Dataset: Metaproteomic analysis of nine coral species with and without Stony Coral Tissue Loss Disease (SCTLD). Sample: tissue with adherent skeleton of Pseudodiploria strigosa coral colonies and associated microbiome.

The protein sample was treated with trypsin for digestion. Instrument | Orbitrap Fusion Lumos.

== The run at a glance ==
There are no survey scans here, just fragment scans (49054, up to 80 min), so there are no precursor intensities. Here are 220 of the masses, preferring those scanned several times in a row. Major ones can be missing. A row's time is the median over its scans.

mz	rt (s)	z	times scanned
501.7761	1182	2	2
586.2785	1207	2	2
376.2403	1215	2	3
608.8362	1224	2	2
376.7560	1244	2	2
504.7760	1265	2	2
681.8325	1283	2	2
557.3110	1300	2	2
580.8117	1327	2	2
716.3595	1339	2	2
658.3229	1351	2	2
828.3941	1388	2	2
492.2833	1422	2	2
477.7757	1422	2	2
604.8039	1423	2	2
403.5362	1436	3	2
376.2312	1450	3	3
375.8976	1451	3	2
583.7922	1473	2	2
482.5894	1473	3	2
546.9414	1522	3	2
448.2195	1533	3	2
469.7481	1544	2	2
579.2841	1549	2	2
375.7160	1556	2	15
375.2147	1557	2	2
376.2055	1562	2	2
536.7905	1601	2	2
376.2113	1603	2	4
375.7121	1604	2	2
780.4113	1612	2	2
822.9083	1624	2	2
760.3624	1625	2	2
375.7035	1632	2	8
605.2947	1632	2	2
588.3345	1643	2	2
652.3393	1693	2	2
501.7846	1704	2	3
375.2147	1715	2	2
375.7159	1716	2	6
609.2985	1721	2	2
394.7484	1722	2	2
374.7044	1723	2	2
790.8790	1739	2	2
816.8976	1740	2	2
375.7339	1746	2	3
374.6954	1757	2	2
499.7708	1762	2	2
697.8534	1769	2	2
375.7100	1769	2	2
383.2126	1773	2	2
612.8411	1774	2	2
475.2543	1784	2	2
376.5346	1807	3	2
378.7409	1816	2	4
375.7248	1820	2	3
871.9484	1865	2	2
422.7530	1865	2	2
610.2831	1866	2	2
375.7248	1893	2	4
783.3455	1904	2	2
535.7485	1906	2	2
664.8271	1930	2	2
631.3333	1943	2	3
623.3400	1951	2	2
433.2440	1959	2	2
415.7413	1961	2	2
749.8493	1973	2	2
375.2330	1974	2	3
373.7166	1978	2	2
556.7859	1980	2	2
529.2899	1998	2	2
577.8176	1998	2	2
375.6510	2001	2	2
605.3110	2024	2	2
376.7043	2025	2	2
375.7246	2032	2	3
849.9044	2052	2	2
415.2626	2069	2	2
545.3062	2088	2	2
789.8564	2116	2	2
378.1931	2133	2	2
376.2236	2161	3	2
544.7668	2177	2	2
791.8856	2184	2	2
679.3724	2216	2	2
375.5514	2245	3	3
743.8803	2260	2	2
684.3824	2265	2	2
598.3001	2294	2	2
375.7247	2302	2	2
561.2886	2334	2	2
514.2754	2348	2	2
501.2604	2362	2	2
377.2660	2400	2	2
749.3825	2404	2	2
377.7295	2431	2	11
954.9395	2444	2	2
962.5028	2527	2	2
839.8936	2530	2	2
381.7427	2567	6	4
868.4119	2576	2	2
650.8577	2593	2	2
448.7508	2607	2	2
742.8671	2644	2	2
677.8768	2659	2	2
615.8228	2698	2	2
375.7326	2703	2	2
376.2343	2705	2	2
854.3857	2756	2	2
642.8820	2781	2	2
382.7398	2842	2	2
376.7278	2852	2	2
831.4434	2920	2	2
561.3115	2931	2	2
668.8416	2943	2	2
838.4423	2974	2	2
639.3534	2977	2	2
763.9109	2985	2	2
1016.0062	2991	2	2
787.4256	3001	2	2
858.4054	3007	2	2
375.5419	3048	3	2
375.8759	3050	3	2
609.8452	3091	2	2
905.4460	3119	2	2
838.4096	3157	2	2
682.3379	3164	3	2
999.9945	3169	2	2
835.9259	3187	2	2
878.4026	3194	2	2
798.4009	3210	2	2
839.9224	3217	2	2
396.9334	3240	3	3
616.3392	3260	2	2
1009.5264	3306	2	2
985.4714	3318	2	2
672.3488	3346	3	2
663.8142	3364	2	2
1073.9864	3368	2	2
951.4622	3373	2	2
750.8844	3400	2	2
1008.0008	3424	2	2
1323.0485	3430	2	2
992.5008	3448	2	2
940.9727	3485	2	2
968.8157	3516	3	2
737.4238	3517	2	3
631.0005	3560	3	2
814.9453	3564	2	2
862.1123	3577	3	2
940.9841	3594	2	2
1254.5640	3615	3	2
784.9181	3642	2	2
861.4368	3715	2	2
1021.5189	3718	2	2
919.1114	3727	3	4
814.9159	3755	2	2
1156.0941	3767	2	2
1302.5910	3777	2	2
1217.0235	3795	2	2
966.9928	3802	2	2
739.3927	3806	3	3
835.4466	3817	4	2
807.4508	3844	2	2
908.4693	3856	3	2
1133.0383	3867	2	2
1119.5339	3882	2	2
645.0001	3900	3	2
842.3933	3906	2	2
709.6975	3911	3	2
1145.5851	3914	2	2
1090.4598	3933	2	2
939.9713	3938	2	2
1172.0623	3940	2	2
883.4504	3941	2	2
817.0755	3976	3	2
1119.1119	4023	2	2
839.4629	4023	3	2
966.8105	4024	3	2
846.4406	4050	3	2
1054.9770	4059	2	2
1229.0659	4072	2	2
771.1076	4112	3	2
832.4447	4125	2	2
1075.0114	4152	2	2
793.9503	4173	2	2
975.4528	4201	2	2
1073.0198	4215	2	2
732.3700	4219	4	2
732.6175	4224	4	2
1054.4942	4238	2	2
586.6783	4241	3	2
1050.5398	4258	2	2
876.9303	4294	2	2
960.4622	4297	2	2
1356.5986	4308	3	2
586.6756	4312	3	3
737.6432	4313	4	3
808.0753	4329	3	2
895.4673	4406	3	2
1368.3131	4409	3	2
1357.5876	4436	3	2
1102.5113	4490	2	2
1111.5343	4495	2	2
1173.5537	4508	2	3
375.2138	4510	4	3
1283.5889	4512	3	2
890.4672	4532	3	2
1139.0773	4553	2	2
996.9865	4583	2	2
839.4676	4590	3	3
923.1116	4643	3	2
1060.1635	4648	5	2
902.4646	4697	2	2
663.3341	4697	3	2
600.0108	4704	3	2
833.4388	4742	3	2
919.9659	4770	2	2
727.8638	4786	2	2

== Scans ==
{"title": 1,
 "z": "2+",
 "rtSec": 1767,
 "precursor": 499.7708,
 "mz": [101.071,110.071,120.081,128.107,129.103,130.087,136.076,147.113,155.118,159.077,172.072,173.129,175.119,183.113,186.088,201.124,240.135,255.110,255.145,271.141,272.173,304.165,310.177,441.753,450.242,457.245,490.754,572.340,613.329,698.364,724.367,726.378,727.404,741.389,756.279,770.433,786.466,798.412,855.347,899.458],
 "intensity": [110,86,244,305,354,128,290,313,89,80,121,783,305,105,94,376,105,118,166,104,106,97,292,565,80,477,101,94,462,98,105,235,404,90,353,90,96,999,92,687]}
First choice: VTGQGVFYK
Chance of being right: 99%
Peaks accounted for:
  798.412 y7
  173.129 a2
  899.458 y8
  457.245 y3
  613.329 y5
  201.124 b2
  129.103 y1-H2O
  147.113 y1
  310.177 y2
  136.076 Y immonium
  120.081 F immonium
  130.087 y1-NH3
  101.071 Q immonium
  724.367 y6-NH3
  240.135 b3-H2O
  183.113 b2-H2O
  490.754 precursor-H2O++
  304.165 internal GVF
  186.088 internal GQ
  741.389 y6
  159.077 internal TG
  450.242 y8++

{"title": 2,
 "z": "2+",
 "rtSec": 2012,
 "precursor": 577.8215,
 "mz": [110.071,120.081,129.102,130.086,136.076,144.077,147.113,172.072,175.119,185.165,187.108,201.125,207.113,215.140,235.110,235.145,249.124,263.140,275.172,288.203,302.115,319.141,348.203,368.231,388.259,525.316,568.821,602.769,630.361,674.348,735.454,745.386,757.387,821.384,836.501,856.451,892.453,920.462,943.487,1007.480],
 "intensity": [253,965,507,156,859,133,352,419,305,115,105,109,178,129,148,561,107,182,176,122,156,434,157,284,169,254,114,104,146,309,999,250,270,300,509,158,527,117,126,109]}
First choice: NGFTPLHIGAK
Chance of being right: 99%
Peaks accounted for:
  735.454 y7
  120.081 F immonium
  836.501 y8
  129.102 y1-H2O
  319.141 b3
  172.072 b2
  147.113 y1
  368.231 y7++
  525.316 y5
  110.071 H immonium
  275.172 y3
  388.259 y4
  348.203 internal PLH
  302.115 b3-NH3
  130.086 y1-NH3
  144.077 a2
  920.462 b9-NH3
  568.821 precursor-H2O++
  201.125 y2-NH3
  249.124 internal FT

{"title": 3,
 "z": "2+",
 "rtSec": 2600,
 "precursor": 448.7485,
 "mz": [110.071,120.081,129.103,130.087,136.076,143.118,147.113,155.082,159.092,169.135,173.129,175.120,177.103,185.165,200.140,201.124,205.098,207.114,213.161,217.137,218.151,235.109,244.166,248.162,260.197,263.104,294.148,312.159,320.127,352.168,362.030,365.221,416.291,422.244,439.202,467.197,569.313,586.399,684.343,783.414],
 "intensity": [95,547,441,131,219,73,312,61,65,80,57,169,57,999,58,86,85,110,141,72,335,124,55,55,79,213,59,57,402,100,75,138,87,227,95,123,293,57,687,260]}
First choice: IVDFGFAK
Chance of being right: 98%
Peaks accounted for:
  185.165 a2
  684.343 y6
  120.081 F immonium
  129.103 y1-H2O
  320.127 internal DFG
  218.151 y2
  147.113 y1
  569.313 y5
  783.414 y7
  422.244 y4
  263.104 internal DF
  213.161 b2
  365.221 y3
  130.087 y1-NH3
  235.109 internal DF-CO
  467.197 internal DFGF
  352.168 internal FGF
  201.124 y2-NH3
  205.098 internal FG
  200.140 y2-H2O
  177.103 internal FG-CO

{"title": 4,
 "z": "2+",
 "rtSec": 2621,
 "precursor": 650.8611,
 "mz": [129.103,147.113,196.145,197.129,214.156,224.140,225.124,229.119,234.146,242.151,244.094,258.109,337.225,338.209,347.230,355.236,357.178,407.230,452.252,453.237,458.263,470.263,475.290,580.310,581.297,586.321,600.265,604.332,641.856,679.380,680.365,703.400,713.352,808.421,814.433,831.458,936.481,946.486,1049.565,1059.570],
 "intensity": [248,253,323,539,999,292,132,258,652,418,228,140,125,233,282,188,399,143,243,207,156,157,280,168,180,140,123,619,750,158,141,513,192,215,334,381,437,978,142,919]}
First choice: QLLDQVEQISK
Chance of being right: 99%
Peaks accounted for:
  214.156 a2
  946.486 y8
  1059.570 y9
  641.856 precursor-H2O++
  234.146 y2
  604.332 y5
  703.400 y6
  936.481 b8-H2O
  242.151 b2
  357.178 internal LDQ
  831.458 y7
  814.433 y7-NH3
  224.140 b2-H2O
  347.230 y3
  475.290 y4
  229.119 internal LD
  147.113 y1
  129.103 y1-H2O
  452.252 b4-H2O
  338.209 b3-NH3
  244.094 internal DQ
  808.421 b7-H2O
  453.237 b4-NH3
  355.236 b3
  581.297 b5-NH3
  580.310 b5-H2O
  679.380 b6-H2O
  470.263 b4
  458.263 y4-NH3
  407.230 y7-H2O++
  1049.565 b9-H2O
  680.365 b6-NH3
  586.321 y5-H2O
  258.109 internal EQ
  225.124 b2-NH3
  337.225 b3-H2O

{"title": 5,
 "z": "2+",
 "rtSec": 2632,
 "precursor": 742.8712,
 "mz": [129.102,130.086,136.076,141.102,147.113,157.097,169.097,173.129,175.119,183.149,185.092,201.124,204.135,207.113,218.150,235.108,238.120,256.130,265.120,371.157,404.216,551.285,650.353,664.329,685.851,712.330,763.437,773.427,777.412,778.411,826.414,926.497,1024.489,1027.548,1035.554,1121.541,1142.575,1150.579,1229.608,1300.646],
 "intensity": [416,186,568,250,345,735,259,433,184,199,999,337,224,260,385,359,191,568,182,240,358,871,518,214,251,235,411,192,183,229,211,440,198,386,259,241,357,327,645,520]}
First choice: SPASDTYIVFGEAK
Chance of being right: 75%
Close rivals: other [25%]
Peaks accounted for:
  185.092 b2
  551.285 y5
  157.097 a2
  1229.608 y11
  256.130 b3
  136.076 Y immonium
  1300.646 y12
  650.353 y6
  926.497 y8
  129.102 y1-H2O
  763.437 y7
  1027.548 y9
  218.150 y2
  404.216 y4
  1142.575 y10
  147.113 y1
  201.124 y2-NH3
  169.097 internal PA
  141.102 internal PA-CO
  371.157 internal PASD
  238.120 b3-H2O
  130.086 y1-NH3
  265.120 internal TY

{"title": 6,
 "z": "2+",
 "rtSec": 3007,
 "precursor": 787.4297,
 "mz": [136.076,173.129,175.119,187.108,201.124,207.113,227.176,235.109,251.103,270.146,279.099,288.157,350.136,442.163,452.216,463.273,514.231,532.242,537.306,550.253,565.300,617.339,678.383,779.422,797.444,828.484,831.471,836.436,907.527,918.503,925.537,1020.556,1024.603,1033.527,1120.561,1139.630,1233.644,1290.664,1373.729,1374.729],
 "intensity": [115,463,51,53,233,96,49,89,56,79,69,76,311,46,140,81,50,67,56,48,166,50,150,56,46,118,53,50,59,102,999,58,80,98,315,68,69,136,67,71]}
First choice: TVSFDVPPQEILTK
Chance of being right: 90%
Peaks accounted for:
  925.537 y8
  173.129 a2
  350.136 internal SFD
  201.124 b2
  565.300 internal PPQEI
  678.383 internal PPQEIL
  452.216 internal PPQE
  828.484 y7
  207.113 internal SF-CO
  235.109 internal SF
  463.273 y8++
  1024.603 y9
  270.146 b3-H2O
  288.157 b3
  1374.729 y12 13C
  1139.630 y10
  1373.729 y12
  532.242 b5-H2O
  907.527 y8-H2O
  187.108 internal VS
  227.176 internal IL
  550.253 b5

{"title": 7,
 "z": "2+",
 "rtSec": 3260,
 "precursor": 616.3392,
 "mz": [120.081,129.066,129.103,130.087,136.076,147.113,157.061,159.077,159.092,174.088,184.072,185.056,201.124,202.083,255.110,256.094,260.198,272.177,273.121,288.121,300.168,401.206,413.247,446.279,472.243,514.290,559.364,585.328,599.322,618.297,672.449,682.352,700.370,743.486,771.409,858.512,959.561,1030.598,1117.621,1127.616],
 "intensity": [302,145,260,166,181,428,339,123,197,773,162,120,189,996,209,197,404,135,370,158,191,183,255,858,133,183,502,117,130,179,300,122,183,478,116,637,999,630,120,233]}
First choice: NSATDALLWLK
Chance of being right: 99%
Peaks accounted for:
  959.561 y8
  202.083 b2
  446.279 y3
  174.088 a2
  858.512 y7
  1030.598 y9
  559.364 y4
  743.486 y6
  147.113 y1
  260.198 y2
  273.121 b3
  672.449 y5
  129.103 y1-H2O
  255.110 b3-H2O
  256.094 b3-NH3
  159.092 W immonium
  401.206 internal TDAL
  130.087 y1-NH3
  184.072 b2-H2O
  288.121 internal ATD
  159.077 internal SA
  185.056 b2-NH3

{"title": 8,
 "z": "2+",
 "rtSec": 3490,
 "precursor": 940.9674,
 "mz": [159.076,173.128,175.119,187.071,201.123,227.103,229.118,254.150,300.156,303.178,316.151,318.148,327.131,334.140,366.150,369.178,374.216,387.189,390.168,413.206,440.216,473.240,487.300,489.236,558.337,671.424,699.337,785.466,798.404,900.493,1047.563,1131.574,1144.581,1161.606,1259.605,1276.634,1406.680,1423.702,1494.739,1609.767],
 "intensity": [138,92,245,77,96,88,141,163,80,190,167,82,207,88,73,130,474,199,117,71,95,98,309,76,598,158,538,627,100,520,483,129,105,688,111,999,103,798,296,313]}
First choice: ASIDAFDNFDNIALAQR
Chance of being right: 99%
Peaks accounted for:
  1276.634 y11
  1423.702 y12
  1161.606 y10
  785.466 y7
  558.337 y5
  900.493 y8
  1047.563 y9
  374.216 y3
  1609.767 y14
  487.300 y4
  1494.739 y13
  175.119 y1
  387.189 b4
  303.178 y2
  316.151 internal SID
  254.150 b3-H2O
  671.424 y6
  229.118 internal ID
  159.076 b2
  369.178 b4-H2O
  1259.605 y11-NH3
  1144.581 y10-NH3
  1406.680 y12-NH3
  201.123 internal SI
  440.216 b5-H2O
  173.128 internal SI-CO
  334.140 internal DAF
  300.156 internal IDA
  187.071 internal DA

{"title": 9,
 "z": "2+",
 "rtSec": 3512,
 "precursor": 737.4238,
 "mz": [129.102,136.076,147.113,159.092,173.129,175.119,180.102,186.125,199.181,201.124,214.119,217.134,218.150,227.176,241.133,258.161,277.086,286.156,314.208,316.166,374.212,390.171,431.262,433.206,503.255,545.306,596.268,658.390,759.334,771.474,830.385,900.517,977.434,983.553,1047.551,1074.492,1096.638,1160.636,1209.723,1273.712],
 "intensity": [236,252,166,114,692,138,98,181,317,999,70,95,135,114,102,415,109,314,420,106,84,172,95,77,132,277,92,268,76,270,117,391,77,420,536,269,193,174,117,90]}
First choice: TVLIM(+15.99)ELINNVAK
Chance of being right: 99%
Peaks accounted for:
  201.124 b2
  173.129 a2
  1047.551 y9
  314.208 b3
  983.553 y9-CH4SO
  900.517 y8
  199.181 internal LI-CO
  545.306 y5
  771.474 y7
  658.390 y6
  129.102 y1-H2O
  1096.638 y10-CH4SO
  186.125 internal NV-CO
  1160.636 y10
  390.171 internal IM(+15.99)E
  147.113 y1
  218.150 y2
  503.255 internal LIM(+15.99)E
  1209.723 y11-CH4SO
  227.176 internal LI
  277.086 internal M(+15.99)E
  431.262 y4
  1273.712 y11
  374.212 internal LIM(+15.99)
  214.119 internal NV

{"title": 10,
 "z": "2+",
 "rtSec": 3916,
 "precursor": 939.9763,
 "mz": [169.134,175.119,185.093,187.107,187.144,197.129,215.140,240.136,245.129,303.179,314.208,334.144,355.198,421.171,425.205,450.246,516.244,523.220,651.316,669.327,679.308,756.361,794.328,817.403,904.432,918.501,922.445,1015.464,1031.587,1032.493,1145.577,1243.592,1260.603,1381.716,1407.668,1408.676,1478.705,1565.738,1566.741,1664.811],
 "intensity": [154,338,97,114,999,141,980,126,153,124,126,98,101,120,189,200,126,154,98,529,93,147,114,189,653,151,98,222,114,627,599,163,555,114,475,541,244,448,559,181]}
First choice: TLVSAFDLQSFGYFQR
Chance of being right: 99%
Peaks accounted for:
  187.144 a2
  215.140 b2
  904.432 y7
  1032.493 y8
  1145.577 y9
  1566.741 y13 13C
  1260.603 y10
  1408.676 y11 13C
  1407.668 y11
  1565.738 y13
  175.119 y1
  1478.705 y12
  1015.464 y8-NH3
  450.246 y3
  817.403 y6
  1664.811 y14
  197.129 b2-H2O
  314.208 b3
  303.179 y2
  421.171 internal SAFD
  187.107 internal VS

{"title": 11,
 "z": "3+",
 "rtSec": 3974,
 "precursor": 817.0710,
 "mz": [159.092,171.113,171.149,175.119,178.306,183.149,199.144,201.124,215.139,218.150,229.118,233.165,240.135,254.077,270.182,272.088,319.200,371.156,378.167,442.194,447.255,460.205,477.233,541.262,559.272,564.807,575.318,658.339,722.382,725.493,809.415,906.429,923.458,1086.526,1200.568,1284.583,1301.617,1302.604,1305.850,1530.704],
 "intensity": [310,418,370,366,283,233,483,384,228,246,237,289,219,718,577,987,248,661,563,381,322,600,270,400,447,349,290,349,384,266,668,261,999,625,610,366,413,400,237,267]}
First choice: DSSVAVVVYDITNYNSFQQTAK
Chance of being right: 99%
Peaks accounted for:
  923.458 y8
  272.088 b3-H2O
  809.415 y7
  371.156 b4-H2O
  1086.526 y9
  1200.568 y10
  460.205 b5
  270.182 internal VAV
  378.167 internal VYD
  199.144 internal VV
  559.272 b6
  171.113 internal VA
  1301.617 y11
  541.262 b6-H2O
  201.124 y2-NH3
  722.382 y6
  442.194 b5-H2O
  171.149 internal VV-CO
  1284.583 y11-NH3
  658.339 b7
  447.255 y4
  575.318 y5
  477.233 internal VVYD
  906.429 y8-NH3
  319.200 y3
  218.150 y2
  229.118 internal DI
  215.139 internal IT

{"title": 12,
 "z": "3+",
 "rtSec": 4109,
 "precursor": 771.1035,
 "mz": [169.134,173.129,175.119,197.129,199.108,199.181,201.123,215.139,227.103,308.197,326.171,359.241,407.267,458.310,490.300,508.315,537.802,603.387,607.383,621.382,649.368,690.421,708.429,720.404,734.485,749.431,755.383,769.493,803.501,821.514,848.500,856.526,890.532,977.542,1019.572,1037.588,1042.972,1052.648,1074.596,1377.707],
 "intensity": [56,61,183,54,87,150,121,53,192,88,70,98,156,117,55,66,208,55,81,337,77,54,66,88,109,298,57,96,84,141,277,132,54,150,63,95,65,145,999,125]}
First choice: LSPPLVTLLSSEPEVQYVALR
Chance of being right: 99%
Peaks accounted for:
  1074.596 y9
  749.431 y6
  848.500 y7
  537.802 y9++
  227.103 internal EP
  175.119 y1
  407.267 internal PPLV
  977.542 y8
  821.514 b8
  1377.707 y12
  201.123 b2
  458.310 y4
  359.241 y3
  308.197 internal PPL
  199.108 internal EP-CO
  803.501 b8-H2O
  607.383 b6
  326.171 internal PEV
  708.429 b7
  508.315 b5
  173.129 a2
  490.300 b5-H2O
  197.129 internal TL-H2O
  690.421 b7-H2O
  215.139 internal TL

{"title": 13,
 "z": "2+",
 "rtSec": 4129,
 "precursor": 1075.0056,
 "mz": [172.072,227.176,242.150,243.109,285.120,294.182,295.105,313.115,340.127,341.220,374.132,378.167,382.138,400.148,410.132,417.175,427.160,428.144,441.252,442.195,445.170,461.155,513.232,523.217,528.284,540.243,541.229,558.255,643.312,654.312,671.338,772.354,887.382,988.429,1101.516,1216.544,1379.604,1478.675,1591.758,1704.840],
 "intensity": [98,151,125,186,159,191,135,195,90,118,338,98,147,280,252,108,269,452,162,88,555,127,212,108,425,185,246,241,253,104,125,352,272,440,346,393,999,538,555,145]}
First choice: DSNGAILVYDITDEDSFFK
Chance of being right: 99%
Peaks accounted for:
  1379.604 y11
  445.170 b5
  1591.758 y13
  1478.675 y12
  428.144 b5-NH3
  988.429 y8
  528.284 y4
  1216.544 y10
  772.354 y6
  1101.516 y9
  374.132 b4
  887.382 y7
  427.160 b5-H2O
  643.312 y5
  541.229 b6-NH3
  558.255 b6
  294.182 y2
  243.109 internal NGA
  540.243 b6-H2O
  441.252 y3
  227.176 internal IL
  1704.840 y14
  461.155 internal TDED
  242.150 internal GAI
  671.338 b7
  417.175 a5
  654.312 b7-NH3
  378.167 internal VYD
  172.072 internal NG

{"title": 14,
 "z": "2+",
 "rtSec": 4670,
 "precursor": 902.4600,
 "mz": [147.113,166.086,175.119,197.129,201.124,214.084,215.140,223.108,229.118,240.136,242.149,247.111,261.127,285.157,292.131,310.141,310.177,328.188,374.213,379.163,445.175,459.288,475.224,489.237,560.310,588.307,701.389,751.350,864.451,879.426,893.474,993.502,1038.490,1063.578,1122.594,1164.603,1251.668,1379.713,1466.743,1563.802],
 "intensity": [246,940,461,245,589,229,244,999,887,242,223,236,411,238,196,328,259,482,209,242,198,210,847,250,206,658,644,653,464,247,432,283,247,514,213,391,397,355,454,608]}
First choice: DLVM(+15.99)LLYETSLLSSGF
Chance of being right: 99%
Peaks accounted for:
  223.108 y2
  166.086 y1
  229.118 b2
  475.224 b4
  588.307 b5
  701.389 b6
  1563.802 b14-H2O
  201.124 a2
  328.188 b3
  864.451 b7
  261.127 internal M(+15.99)L
  310.141 y3
  993.502 b8
  310.177 b3-H2O
  379.163 y4-H2O
  247.111 internal VM(+15.99)
  374.213 internal M(+15.99)LL
  560.310 a5
  292.131 y3-H2O

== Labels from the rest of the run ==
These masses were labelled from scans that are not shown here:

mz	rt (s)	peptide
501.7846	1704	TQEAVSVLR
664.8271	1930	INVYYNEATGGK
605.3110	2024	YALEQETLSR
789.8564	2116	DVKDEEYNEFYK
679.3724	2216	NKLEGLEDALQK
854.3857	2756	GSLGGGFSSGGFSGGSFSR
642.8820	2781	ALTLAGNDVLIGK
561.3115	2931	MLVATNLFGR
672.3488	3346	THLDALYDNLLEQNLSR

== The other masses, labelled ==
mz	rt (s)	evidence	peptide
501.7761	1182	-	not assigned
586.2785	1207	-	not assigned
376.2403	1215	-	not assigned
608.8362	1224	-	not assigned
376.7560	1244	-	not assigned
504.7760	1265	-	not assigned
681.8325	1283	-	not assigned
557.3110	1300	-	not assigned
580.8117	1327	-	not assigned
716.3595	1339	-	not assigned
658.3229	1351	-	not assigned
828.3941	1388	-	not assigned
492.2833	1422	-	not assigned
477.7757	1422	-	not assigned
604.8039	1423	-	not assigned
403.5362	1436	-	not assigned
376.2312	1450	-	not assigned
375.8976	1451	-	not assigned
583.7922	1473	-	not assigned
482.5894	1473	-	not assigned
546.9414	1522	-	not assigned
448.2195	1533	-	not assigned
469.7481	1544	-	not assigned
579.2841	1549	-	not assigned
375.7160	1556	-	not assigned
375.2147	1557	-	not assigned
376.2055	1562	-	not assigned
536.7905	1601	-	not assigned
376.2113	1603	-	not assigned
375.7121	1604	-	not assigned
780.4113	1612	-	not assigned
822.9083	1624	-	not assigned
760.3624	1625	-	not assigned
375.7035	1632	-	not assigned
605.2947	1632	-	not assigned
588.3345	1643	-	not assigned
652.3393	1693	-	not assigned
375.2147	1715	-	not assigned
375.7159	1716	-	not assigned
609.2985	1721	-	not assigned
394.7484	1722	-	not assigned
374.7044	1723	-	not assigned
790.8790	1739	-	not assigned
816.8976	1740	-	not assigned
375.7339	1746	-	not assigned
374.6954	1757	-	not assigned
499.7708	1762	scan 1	VTGQGVFYK
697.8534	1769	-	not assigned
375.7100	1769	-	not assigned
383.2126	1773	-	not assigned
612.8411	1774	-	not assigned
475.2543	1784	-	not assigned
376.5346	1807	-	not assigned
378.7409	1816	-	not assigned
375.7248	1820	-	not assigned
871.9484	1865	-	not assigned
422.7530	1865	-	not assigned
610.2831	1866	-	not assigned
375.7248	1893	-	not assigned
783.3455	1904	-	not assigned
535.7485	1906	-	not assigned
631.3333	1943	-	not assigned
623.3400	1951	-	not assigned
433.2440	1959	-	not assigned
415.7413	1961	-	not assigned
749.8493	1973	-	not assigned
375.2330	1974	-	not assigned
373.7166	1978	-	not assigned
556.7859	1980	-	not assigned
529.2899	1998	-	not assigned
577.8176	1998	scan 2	NGFTPLHIGAK
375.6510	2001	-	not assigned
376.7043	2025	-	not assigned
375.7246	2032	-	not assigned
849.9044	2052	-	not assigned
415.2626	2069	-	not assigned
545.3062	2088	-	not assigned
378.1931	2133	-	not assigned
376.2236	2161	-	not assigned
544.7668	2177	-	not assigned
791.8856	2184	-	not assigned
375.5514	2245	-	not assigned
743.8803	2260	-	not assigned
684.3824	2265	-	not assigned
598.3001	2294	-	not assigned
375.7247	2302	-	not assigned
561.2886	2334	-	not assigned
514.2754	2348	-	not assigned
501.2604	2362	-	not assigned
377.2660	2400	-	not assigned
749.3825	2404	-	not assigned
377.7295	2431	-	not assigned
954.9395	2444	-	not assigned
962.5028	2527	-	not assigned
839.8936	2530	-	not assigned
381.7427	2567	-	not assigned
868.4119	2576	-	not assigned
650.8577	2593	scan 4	QLLDQVEQISK
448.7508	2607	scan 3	IVDFGFAK
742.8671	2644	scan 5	SPASDTYIVFGEAK (uncertain)
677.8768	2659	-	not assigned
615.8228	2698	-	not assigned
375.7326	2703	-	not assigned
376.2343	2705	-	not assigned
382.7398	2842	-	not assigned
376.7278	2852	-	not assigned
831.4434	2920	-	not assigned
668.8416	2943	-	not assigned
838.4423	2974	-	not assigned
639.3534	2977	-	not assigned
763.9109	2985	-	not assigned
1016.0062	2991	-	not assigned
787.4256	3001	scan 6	TVSFDVPPQEILTK
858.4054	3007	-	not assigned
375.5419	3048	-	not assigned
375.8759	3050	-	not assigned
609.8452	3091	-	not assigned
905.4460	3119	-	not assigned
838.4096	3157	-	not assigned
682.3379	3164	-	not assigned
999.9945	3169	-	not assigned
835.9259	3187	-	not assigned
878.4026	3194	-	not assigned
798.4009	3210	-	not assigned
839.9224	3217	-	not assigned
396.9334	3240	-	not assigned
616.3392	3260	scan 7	NSATDALLWLK
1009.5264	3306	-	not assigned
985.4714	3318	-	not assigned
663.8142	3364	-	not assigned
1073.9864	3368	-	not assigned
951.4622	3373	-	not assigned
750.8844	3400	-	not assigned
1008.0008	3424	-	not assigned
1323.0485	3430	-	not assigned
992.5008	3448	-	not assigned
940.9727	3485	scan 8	ASIDAFDNFDNIALAQR
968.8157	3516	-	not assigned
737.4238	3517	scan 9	TVLIM(+15.99)ELINNVAK
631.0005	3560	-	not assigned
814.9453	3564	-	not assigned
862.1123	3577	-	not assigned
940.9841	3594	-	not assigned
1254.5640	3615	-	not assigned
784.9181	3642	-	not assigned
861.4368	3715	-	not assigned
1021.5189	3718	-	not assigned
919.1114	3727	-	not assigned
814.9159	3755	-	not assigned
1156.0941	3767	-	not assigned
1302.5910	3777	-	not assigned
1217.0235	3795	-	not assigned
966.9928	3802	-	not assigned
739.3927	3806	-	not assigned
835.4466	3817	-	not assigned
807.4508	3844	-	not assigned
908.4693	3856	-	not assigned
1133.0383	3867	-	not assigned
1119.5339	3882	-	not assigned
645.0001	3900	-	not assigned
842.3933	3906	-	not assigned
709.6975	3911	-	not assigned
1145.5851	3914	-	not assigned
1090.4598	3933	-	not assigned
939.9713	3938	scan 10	TLVSAFDLQSFGYFQR
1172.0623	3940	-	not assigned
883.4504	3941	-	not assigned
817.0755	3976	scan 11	DSSVAVVVYDITNYNSFQQTAK
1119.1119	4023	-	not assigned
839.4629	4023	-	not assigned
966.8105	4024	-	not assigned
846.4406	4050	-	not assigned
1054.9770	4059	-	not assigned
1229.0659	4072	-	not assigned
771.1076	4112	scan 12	LSPPLVTLLSSEPEVQYVALR
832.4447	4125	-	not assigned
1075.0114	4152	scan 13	DSNGAILVYDITDEDSFFK
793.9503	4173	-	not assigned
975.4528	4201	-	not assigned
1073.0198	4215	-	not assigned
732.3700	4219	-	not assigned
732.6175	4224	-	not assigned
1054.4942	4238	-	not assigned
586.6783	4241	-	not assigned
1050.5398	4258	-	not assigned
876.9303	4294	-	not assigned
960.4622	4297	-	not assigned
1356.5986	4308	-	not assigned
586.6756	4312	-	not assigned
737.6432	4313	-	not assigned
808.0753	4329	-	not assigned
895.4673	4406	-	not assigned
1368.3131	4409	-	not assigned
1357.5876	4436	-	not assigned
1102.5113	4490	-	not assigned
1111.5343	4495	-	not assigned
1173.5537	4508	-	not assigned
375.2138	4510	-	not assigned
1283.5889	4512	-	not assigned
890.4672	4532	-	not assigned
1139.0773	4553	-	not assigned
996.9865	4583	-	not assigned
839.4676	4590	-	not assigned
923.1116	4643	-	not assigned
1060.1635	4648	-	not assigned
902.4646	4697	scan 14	DLVM(+15.99)LLYETSLLSSGF
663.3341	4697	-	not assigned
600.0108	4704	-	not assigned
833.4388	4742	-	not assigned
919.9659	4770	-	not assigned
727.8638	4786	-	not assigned